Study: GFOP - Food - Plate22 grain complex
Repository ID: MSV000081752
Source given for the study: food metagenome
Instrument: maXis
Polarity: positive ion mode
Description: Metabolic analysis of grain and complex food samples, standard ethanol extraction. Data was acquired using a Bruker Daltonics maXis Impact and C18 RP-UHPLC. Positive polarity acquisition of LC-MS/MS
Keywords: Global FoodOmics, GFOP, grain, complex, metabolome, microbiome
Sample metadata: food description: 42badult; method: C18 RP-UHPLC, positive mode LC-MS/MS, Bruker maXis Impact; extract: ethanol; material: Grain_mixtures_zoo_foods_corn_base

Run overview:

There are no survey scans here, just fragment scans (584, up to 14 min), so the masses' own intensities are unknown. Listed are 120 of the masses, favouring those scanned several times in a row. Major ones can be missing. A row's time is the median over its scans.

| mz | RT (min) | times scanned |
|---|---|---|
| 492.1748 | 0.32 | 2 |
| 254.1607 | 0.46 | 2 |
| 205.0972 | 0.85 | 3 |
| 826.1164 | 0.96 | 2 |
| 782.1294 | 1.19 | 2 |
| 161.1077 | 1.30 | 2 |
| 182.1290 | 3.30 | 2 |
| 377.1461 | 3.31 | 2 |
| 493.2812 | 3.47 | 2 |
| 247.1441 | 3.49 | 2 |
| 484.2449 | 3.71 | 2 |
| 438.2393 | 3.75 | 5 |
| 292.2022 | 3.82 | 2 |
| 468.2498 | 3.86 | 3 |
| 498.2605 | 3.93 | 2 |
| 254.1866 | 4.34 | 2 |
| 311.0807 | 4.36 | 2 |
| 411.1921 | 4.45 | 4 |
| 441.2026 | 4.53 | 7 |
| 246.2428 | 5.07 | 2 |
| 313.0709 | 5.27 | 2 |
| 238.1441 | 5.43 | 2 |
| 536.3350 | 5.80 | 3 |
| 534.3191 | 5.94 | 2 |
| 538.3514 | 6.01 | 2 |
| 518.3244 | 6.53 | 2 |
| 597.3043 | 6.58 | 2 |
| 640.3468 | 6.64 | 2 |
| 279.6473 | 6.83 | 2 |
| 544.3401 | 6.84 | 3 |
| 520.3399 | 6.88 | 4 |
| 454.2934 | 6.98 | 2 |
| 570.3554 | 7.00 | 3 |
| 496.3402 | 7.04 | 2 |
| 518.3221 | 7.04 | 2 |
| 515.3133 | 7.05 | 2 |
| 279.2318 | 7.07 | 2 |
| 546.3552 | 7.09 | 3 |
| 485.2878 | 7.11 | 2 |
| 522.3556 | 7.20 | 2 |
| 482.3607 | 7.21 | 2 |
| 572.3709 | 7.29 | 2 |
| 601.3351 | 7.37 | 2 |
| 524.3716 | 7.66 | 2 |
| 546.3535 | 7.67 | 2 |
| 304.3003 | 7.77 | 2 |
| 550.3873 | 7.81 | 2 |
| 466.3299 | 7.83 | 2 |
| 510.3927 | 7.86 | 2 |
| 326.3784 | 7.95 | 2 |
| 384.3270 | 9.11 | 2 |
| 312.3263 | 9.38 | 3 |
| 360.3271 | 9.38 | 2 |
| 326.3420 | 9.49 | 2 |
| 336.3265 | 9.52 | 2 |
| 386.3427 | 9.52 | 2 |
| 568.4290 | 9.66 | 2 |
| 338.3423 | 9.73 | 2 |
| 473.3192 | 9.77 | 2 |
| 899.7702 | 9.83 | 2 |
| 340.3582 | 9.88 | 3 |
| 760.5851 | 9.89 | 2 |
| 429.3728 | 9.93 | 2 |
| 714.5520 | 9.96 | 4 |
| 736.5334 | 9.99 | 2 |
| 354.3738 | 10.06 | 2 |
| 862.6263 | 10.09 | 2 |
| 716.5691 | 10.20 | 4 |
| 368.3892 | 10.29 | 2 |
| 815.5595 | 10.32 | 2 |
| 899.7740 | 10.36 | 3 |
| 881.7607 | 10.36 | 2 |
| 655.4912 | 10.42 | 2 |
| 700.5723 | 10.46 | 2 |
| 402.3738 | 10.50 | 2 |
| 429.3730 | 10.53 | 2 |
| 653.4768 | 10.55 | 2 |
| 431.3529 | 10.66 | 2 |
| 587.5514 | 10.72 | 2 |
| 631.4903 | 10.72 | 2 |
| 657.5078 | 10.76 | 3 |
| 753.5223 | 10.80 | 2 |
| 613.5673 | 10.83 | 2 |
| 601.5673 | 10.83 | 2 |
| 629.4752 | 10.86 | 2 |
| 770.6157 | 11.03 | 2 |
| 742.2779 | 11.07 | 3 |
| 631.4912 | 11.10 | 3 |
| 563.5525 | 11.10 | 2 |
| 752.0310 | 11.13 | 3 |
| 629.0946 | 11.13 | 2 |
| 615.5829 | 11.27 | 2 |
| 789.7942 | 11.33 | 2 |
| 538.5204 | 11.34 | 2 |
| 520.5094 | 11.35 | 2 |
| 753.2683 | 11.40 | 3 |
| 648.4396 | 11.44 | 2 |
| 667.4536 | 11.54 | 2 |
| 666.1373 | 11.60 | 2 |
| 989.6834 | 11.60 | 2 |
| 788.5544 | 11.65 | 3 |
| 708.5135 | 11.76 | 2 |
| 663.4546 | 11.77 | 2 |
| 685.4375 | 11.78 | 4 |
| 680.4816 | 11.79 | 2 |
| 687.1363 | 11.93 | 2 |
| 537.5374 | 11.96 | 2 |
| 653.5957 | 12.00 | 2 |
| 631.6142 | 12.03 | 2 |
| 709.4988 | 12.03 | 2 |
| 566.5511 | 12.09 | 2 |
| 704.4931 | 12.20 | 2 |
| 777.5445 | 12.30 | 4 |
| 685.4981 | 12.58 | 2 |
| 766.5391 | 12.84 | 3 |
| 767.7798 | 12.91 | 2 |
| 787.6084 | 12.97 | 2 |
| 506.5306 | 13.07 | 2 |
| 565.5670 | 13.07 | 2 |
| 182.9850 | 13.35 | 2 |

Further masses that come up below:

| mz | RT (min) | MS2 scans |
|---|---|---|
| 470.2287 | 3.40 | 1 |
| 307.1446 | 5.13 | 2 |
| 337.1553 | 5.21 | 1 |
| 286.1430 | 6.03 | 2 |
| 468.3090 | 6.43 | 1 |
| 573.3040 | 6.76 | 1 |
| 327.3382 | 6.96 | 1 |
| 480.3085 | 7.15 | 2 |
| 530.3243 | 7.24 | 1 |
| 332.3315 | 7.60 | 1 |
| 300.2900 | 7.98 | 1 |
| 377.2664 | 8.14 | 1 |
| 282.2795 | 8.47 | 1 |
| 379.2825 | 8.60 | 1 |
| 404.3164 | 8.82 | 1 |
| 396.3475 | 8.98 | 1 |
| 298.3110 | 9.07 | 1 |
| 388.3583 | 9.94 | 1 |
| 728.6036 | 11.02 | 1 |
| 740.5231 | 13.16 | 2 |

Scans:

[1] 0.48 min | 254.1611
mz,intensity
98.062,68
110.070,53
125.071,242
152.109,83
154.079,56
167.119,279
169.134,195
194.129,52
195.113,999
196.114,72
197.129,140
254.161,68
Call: Tentatively Verpacamide A, NC(N)=NCCCC1NC(=O)C2CCCN2C1=O or a related isomer (C11H19N5O2, [M+H]+).

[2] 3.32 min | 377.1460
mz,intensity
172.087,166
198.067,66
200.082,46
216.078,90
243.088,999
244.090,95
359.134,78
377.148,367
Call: C17H20N4O6, seen as [M+H]+. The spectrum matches Riboflavin, Cc1cc2nc3c(=O)[nH]c(=O)nc-3n(CC(O)C(O)C(O)CO)c2cc1C (MSI level 2).

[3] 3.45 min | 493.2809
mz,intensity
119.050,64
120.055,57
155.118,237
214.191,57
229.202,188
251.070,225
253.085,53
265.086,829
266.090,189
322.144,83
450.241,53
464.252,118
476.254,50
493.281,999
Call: Tentatively O=C1C2c3cc(ccc3OC2c2ccc(O)cc2)C2CC(O)=NCCCN1CCCCNCCCN2 or a related isomer (C28H36N4O4, [M+H]+).
Structure candidates for C28H36N4O4 [M+H]+, most likely first:
- 0.35 O=C1C2c3cc(ccc3OC2c2ccc(O)cc2)C2CC(O)=NCCCN1CCCCNCCCN2
- 0.12 O=C1CC2NCCCNCCCCN(CCCN1)C(=O)C=Cc1ccc(O)c(c1)Oc1ccc2cc1
- 0.11 O=C1CC2NCCCNCCCCN(CCCN1)C(=O)C1c3c(cccc32)OC1c1ccc(O)cc1
- 0.06 O=C1CC2NCCCCNCCCN(CCCN1)C(=O)C1c3cc2ccc3OC1c1ccc(O)cc1
- 0.36 none of these

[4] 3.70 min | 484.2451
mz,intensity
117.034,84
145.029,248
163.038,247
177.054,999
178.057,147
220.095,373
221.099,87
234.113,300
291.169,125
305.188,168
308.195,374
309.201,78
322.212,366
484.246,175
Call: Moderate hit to Caffeoyl,feruloyl-spermidine, COc1cc(C=CC(=O)NCCCCNCCCNC(=O)C=Cc2ccc(O)c(O)c2)ccc1O; C26H33N3O6 as [M+H]+. The formula is firmer than the structure.

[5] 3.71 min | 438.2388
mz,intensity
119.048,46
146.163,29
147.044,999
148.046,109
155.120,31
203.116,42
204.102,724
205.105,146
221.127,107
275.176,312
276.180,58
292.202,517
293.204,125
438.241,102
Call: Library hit: Dicoumaroyl Spermidine; C25H31N3O4; [M+H]+; C(=O)(C=Cc1ccc(O)cc1)NCCCCNCCCNC(=O)C=Cc1ccc(O)cc1.

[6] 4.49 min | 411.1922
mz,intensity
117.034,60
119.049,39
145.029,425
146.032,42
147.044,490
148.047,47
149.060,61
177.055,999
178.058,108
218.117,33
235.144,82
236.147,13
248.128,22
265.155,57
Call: [M+H]+ of C23H26N2O5, probably COc1cc(C=CC(=O)NCCCCNC(=O)C=Cc2ccc(O)cc2)ccc1O. Class: Cinnamic acids and derivatives.
Structure candidates for C23H26N2O5 [M+H]+, most likely first:
- 0.73 COc1cc(C=CC(=O)NCCCCNC(=O)C=Cc2ccc(O)cc2)ccc1O
- 0.04 Coumaroyl feruloylputrescine, COc1cc(C=CC(=O)N(CCCCN)C(=O)C=Cc2ccc(O)cc2)ccc1O
- 0.23 none of these

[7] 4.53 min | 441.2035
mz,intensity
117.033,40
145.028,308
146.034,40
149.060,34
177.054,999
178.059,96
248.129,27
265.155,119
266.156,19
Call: C24H28N2O6, seen as [M+H]+. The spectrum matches Diferuloyl putrescine, COc1cc(C=CC(=O)NCCCCNC(=O)C=Cc2ccc(O)c(OC)c2)ccc1O (MSI level 2).

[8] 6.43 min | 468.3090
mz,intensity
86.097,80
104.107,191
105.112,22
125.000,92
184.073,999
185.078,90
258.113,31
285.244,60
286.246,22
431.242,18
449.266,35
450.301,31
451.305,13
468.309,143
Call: lysophosphatidylcholine; LPC 14:0; C22H46NO7P; [M+H]+.

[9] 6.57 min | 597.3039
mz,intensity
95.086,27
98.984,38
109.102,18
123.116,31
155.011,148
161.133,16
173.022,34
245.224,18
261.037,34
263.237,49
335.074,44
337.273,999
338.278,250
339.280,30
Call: A weak lead: LPI 18:2, C27H49O12P, [M+H]+.

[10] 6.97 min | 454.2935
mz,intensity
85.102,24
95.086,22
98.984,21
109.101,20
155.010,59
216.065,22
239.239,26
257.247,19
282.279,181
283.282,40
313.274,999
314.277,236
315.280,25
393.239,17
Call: Lipid: LPE 16:0 (C21H44NO7P, [M+H]+).

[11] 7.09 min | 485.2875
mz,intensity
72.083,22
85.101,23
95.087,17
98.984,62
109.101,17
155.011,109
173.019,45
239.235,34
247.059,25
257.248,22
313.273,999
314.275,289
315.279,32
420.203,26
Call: Lipid LPG 16:0 (C22H45O9P, [M+H]+), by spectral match. Branching and the place of the chain on the backbone are not determined.

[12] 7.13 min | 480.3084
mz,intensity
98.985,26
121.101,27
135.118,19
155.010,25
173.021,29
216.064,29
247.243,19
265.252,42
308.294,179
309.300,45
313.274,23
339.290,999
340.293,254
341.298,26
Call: lysophosphatidylethanolamine; LPE 18:1; C23H46NO7P; [M+H]+.

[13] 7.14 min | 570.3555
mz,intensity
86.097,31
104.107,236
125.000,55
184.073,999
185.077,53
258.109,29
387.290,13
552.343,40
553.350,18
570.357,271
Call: [M+H]+ of LPC 22:5, C30H52NO7P (rule-based lipid annotation). Double-bond position and branching are not determined.

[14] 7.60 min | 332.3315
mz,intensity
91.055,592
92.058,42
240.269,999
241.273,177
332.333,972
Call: Benzyl-dimethyl-tetradecylammonium, CCCCCCCCCCCCCC[N+](C)(C)Cc1ccccc1 or a close isomer (C23H42N, [M]+).

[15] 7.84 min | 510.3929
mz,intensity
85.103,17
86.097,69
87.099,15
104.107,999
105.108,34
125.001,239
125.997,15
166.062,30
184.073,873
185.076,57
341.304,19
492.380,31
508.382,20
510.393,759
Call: [M+H]+ of LPC O-18:0, C26H56NO6P; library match, given at the level the spectrum supports.

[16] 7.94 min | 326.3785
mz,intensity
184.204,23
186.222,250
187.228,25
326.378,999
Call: Didecyl-dimethylammonium, CCCCCCCCCC[N+](C)(C)CCCCCCCCCC or a close isomer (C22H48N, [M]+).

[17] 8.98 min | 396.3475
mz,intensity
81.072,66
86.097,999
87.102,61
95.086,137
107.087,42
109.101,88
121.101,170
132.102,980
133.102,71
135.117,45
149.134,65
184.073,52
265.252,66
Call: [M+H]+ of FA 18:1 amide of leucine, C24H45NO3; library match, given at the level the spectrum supports.

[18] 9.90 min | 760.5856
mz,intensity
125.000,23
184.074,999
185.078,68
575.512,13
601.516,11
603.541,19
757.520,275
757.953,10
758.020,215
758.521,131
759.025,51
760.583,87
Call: Lipid: PC 34:1 (C42H82NO8P, [M+H]+). Only the total of carbons and double bonds is known.

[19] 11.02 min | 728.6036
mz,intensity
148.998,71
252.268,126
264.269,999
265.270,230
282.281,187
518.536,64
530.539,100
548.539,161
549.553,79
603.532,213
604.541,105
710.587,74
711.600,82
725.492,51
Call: [M+H]+ of HexCer 18:1;O2/18:0, C42H81NO8 (rule-based lipid annotation).

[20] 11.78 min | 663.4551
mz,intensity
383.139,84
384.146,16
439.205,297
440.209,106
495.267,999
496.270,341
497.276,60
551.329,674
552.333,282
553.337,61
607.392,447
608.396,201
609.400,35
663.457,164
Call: Tris(2,4-di-tert-butylphenyl)phosphate, C42H63O4P, [M+H]+, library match (level 2). SMILES CC(C)(C)c1ccc(OP(=O)(Oc2ccc(C(C)(C)C)cc2C(C)(C)C)Oc2ccc(C(C)(C)C)cc2C(C)(C)C)c(C(C)(C)C)c1

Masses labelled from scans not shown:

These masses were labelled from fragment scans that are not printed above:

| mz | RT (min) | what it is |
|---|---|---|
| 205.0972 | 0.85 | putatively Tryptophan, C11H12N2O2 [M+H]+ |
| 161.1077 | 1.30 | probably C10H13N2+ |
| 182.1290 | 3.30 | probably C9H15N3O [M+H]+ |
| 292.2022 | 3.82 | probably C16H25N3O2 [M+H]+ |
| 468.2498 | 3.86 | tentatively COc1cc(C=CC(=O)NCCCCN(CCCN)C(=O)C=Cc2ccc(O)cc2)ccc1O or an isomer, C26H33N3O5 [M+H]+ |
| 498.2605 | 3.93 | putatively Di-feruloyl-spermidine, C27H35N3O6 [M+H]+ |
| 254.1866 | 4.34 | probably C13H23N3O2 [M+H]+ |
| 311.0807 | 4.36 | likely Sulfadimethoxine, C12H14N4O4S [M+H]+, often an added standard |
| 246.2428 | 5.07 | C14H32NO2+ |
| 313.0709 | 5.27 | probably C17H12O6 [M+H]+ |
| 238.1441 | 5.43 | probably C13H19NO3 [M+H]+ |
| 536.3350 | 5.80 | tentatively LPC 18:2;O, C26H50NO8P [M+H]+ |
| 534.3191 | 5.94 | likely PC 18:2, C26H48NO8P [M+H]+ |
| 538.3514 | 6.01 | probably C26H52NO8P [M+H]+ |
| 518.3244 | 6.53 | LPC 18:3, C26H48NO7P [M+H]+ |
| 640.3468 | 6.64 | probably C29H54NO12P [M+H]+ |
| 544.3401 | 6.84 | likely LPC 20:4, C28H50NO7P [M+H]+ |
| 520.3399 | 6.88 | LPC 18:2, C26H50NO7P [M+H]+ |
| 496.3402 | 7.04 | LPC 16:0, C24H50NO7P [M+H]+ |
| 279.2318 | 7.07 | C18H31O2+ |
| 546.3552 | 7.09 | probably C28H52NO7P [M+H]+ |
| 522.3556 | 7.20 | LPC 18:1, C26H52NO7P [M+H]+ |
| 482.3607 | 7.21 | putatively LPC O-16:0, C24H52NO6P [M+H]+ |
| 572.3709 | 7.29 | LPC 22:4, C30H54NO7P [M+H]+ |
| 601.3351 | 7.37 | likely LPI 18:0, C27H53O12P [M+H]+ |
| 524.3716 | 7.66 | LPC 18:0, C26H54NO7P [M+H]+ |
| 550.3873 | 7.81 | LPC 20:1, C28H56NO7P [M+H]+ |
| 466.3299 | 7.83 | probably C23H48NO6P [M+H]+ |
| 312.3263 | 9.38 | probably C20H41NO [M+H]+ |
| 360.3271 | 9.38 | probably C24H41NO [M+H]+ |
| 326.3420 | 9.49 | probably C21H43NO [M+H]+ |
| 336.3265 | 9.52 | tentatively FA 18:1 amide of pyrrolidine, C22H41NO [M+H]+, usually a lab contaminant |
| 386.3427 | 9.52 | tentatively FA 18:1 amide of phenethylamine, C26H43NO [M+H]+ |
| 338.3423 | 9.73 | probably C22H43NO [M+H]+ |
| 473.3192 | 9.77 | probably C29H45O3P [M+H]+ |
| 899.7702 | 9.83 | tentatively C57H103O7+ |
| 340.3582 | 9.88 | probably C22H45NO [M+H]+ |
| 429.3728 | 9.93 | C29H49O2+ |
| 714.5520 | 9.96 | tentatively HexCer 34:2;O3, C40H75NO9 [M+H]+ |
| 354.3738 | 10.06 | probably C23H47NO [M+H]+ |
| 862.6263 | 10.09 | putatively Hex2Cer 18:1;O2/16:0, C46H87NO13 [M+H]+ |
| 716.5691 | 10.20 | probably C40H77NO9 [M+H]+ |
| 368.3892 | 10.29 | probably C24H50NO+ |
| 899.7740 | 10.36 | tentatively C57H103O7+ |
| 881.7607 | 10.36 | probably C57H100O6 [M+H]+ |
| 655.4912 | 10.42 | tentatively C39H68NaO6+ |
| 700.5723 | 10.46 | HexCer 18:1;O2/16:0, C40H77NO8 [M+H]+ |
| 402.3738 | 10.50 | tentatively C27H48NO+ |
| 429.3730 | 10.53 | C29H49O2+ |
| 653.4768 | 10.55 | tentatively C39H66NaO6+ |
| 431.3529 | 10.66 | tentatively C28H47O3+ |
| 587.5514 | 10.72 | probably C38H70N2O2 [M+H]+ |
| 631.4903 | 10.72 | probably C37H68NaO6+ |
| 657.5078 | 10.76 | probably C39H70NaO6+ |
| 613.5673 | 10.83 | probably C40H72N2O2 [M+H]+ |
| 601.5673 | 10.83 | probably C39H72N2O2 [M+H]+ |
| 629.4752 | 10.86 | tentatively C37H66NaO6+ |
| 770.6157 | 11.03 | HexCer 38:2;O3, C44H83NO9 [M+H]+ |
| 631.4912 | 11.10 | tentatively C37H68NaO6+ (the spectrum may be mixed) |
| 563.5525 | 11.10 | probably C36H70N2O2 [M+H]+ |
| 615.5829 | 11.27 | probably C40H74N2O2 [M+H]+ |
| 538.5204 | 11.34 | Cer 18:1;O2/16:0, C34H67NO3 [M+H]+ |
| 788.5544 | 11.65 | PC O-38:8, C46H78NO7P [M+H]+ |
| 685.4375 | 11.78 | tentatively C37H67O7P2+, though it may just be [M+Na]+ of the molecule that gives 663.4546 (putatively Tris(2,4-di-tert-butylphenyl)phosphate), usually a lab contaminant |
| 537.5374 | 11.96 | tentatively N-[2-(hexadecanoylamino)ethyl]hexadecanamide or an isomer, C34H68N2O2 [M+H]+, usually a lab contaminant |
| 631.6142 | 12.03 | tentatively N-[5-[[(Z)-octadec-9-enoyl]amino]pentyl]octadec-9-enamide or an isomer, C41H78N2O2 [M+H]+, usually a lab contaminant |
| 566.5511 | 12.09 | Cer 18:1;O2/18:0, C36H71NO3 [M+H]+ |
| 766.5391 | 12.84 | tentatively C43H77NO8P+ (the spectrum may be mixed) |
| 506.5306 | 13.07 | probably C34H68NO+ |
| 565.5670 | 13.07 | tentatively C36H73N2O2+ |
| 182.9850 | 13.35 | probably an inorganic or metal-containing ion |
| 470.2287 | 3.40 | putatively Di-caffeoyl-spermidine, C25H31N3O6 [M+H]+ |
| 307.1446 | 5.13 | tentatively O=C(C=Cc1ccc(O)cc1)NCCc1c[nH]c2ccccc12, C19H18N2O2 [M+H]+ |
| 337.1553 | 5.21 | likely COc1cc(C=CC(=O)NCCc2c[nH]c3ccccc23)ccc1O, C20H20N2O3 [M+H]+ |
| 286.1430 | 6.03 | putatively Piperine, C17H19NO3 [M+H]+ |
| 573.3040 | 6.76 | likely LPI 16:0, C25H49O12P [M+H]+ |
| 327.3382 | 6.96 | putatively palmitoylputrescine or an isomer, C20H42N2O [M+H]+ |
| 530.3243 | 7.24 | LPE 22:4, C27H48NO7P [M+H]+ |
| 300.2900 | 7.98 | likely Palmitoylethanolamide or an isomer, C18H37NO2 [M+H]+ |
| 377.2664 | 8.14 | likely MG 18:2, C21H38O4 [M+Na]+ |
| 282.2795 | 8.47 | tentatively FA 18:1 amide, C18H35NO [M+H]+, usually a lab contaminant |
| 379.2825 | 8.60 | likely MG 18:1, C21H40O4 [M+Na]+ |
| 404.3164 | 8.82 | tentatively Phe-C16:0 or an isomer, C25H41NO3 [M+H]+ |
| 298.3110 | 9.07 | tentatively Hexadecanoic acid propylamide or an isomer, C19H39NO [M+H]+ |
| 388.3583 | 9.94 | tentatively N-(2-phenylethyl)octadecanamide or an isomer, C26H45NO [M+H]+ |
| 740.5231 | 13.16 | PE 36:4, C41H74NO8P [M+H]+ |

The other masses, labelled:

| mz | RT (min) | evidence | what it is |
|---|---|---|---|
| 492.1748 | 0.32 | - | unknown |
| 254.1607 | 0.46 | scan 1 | tentatively Verpacamide A or an isomer, C11H19N5O2 [M+H]+ |
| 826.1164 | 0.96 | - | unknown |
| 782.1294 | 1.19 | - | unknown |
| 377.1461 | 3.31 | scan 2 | putatively Riboflavin, C17H20N4O6 [M+H]+ |
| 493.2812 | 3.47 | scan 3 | tentatively O=C1C2c3cc(ccc3OC2c2ccc(O)cc2)C2CC(O)=NCCCN1CCCCNCCCN2 or an isomer, C28H36N4O4 [M+H]+ |
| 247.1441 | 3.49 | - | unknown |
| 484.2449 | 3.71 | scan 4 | tentatively Caffeoyl,feruloyl-spermidine or an isomer, C26H33N3O6 [M+H]+ |
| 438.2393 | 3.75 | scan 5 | putatively Dicoumaroyl Spermidine, C25H31N3O4 [M+H]+ |
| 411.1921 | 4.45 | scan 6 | likely COc1cc(C=CC(=O)NCCCCNC(=O)C=Cc2ccc(O)cc2)ccc1O, C23H26N2O5 [M+H]+ |
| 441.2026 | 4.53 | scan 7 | putatively Diferuloyl putrescine, C24H28N2O6 [M+H]+ |
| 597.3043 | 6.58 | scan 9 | tentatively LPI 18:2, C27H49O12P [M+H]+ |
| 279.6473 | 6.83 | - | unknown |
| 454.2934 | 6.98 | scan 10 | LPE 16:0, C21H44NO7P [M+H]+ |
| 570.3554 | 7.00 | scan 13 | LPC 22:5, C30H52NO7P [M+H]+ |
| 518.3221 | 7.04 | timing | probably [M+Na]+ of the molecule that gives 496.3402 (LPC 16:0) |
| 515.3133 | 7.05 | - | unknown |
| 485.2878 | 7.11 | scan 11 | putatively LPG 16:0, C22H45O9P [M+H]+ |
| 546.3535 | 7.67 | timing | probably [M+Na]+ of the molecule that gives 524.3716 (LPC 18:0) |
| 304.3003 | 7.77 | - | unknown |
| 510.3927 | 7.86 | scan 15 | putatively LPC O-18:0, C26H56NO6P [M+H]+ |
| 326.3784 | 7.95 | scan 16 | Didecyl-dimethylammonium or an isomer, C22H48N [M]+, usually a lab contaminant |
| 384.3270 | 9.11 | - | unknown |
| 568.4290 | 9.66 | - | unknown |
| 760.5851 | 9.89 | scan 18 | PC 34:1, C42H82NO8P [M+H]+ |
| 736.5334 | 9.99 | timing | probably [M+Na]+ of the molecule that gives 714.5520 (tentatively HexCer 34:2;O3) |
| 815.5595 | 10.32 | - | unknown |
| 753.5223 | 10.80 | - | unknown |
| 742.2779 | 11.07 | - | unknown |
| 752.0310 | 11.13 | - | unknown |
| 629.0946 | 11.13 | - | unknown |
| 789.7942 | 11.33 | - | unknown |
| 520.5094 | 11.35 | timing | probably [M+H-H2O]+ of the molecule that gives 538.5204 (Cer 18:1;O2/16:0) |
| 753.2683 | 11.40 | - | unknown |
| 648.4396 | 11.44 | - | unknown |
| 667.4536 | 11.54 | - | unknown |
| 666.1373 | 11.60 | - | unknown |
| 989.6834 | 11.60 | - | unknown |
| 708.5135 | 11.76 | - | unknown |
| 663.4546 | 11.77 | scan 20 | putatively Tris(2,4-di-tert-butylphenyl)phosphate, C42H63O4P [M+H]+, usually a lab contaminant |
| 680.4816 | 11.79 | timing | probably [M+NH4]+ of the molecule that gives 663.4546 (putatively Tris(2,4-di-tert-butylphenyl)phosphate), usually a lab contaminant |
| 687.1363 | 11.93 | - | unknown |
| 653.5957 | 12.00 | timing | probably [M+Na]+ of the molecule that gives 631.6142 (C41H78N2O2), usually a lab contaminant |
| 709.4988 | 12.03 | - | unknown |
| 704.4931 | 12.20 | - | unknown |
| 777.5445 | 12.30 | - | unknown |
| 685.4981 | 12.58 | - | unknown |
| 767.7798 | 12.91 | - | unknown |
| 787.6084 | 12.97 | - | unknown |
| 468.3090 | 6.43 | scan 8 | LPC 14:0, C22H46NO7P [M+H]+ |
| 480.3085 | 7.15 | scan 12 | LPE 18:1, C23H46NO7P [M+H]+ |
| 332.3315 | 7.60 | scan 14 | Benzyl-dimethyl-tetradecylammonium or an isomer, C23H42N [M]+, usually a lab contaminant |
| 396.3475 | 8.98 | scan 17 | putatively FA 18:1 amide of leucine, C24H45NO3 [M+H]+ |
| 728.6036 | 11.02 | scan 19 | HexCer 18:1;O2/18:0, C42H81NO8 [M+H]+ |

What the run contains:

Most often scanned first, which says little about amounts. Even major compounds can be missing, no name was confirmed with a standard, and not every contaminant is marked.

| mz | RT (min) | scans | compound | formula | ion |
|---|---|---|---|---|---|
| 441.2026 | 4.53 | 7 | putatively Diferuloyl putrescine | C24H28N2O6 | [M+H]+ |
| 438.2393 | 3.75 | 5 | putatively Dicoumaroyl Spermidine | C25H31N3O4 | [M+H]+ |
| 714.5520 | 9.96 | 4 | tentatively HexCer 34:2;O3 | C40H75NO9 | [M+H]+ |
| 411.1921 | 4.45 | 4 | likely COc1cc(C=CC(=O)NCCCCNC(=O)C=Cc2ccc(O)cc2)ccc1O | C23H26N2O5 | [M+H]+ |
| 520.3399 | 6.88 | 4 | LPC 18:2 | C26H50NO7P | [M+H]+ |
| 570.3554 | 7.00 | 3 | LPC 22:5 | C30H52NO7P | [M+H]+ |
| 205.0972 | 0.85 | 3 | putatively Tryptophan | C11H12N2O2 | [M+H]+ |
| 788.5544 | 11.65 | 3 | PC O-38:8 | C46H78NO7P | [M+H]+ |
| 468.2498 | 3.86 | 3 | tentatively COc1cc(C=CC(=O)NCCCCN(CCCN)C(=O)C=Cc2ccc(O)cc2)ccc1O or an isomer | C26H33N3O5 | [M+H]+ |
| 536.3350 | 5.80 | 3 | tentatively LPC 18:2;O | C26H50NO8P | [M+H]+ |
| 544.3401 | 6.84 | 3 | likely LPC 20:4 | C28H50NO7P | [M+H]+ |
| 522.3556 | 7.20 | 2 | LPC 18:1 | C26H52NO7P | [M+H]+ |
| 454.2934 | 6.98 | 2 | LPE 16:0 | C21H44NO7P | [M+H]+ |
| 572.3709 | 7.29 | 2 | LPC 22:4 | C30H54NO7P | [M+H]+ |
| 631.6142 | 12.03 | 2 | tentatively N-[5-[[(Z)-octadec-9-enoyl]amino]pentyl]octadec-9-enamide or an isomer, usually a lab contaminant | C41H78N2O2 | [M+H]+ |
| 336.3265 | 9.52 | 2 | tentatively FA 18:1 amide of pyrrolidine, usually a lab contaminant | C22H41NO | [M+H]+ |
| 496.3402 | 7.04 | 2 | LPC 16:0 | C24H50NO7P | [M+H]+ |
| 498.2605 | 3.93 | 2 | putatively Di-feruloyl-spermidine | C27H35N3O6 | [M+H]+ |
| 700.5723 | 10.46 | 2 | HexCer 18:1;O2/16:0 | C40H77NO8 | [M+H]+ |
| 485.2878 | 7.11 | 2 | putatively LPG 16:0 | C22H45O9P | [M+H]+ |
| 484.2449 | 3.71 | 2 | tentatively Caffeoyl,feruloyl-spermidine or an isomer | C26H33N3O6 | [M+H]+ |
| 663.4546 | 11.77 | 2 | putatively Tris(2,4-di-tert-butylphenyl)phosphate, usually a lab contaminant | C42H63O4P | [M+H]+ |
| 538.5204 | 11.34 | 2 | Cer 18:1;O2/16:0 | C34H67NO3 | [M+H]+ |
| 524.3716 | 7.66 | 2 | LPC 18:0 | C26H54NO7P | [M+H]+ |
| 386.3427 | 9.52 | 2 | tentatively FA 18:1 amide of phenethylamine | C26H43NO | [M+H]+ |
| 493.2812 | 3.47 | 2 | tentatively O=C1C2c3cc(ccc3OC2c2ccc(O)cc2)C2CC(O)=NCCCN1CCCCNCCCN2 or an isomer | C28H36N4O4 | [M+H]+ |
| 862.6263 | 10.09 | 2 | putatively Hex2Cer 18:1;O2/16:0 | C46H87NO13 | [M+H]+ |
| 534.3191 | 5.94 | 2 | likely PC 18:2 | C26H48NO8P | [M+H]+ |
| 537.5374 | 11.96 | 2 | tentatively N-[2-(hexadecanoylamino)ethyl]hexadecanamide or an isomer, usually a lab contaminant | C34H68N2O2 | [M+H]+ |
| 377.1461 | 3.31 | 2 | putatively Riboflavin | C17H20N4O6 | [M+H]+ |
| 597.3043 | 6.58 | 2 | tentatively LPI 18:2 | C27H49O12P | [M+H]+ |
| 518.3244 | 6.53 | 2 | LPC 18:3 | C26H48NO7P | [M+H]+ |
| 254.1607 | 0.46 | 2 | tentatively Verpacamide A or an isomer | C11H19N5O2 | [M+H]+ |
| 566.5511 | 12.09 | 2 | Cer 18:1;O2/18:0 | C36H71NO3 | [M+H]+ |
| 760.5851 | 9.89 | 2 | PC 34:1 | C42H82NO8P | [M+H]+ |
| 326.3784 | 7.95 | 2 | Didecyl-dimethylammonium or an isomer, usually a lab contaminant | C22H48N | [M]+ |
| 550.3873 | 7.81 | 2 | LPC 20:1 | C28H56NO7P | [M+H]+ |
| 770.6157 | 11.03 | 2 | HexCer 38:2;O3 | C44H83NO9 | [M+H]+ |
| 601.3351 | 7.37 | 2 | likely LPI 18:0 | C27H53O12P | [M+H]+ |
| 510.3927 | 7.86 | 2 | putatively LPC O-18:0 | C26H56NO6P | [M+H]+ |
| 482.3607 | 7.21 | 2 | putatively LPC O-16:0 | C24H52NO6P | [M+H]+ |
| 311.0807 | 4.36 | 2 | likely Sulfadimethoxine, often an added standard | C12H14N4O4S | [M+H]+ |
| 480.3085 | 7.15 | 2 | LPE 18:1 | C23H46NO7P | [M+H]+ |
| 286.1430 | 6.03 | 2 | putatively Piperine | C17H19NO3 | [M+H]+ |
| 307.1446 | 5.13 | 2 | tentatively O=C(C=Cc1ccc(O)cc1)NCCc1c[nH]c2ccccc12 | C19H18N2O2 | [M+H]+ |
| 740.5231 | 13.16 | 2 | PE 36:4 | C41H74NO8P | [M+H]+ |
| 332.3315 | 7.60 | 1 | Benzyl-dimethyl-tetradecylammonium or an isomer, usually a lab contaminant | C23H42N | [M]+ |
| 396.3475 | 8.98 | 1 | putatively FA 18:1 amide of leucine | C24H45NO3 | [M+H]+ |
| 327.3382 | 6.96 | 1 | putatively palmitoylputrescine or an isomer | C20H42N2O | [M+H]+ |
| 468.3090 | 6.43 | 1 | LPC 14:0 | C22H46NO7P | [M+H]+ |
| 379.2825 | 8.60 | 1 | likely MG 18:1 | C21H40O4 | [M+Na]+ |
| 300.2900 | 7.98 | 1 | likely Palmitoylethanolamide or an isomer | C18H37NO2 | [M+H]+ |
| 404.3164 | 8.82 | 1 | tentatively Phe-C16:0 or an isomer | C25H41NO3 | [M+H]+ |
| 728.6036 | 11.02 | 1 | HexCer 18:1;O2/18:0 | C42H81NO8 | [M+H]+ |
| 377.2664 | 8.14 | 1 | likely MG 18:2 | C21H38O4 | [M+Na]+ |
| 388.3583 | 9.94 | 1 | tentatively N-(2-phenylethyl)octadecanamide or an isomer | C26H45NO | [M+H]+ |
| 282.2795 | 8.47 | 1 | tentatively FA 18:1 amide, usually a lab contaminant | C18H35NO | [M+H]+ |
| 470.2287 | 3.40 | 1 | putatively Di-caffeoyl-spermidine | C25H31N3O6 | [M+H]+ |
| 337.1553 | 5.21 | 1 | likely COc1cc(C=CC(=O)NCCc2c[nH]c3ccccc23)ccc1O | C20H20N2O3 | [M+H]+ |
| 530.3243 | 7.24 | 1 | LPE 22:4 | C27H48NO7P | [M+H]+ |
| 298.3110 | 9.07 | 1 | tentatively Hexadecanoic acid propylamide or an isomer | C19H39NO | [M+H]+ |
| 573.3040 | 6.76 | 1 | likely LPI 16:0 | C25H49O12P | [M+H]+ |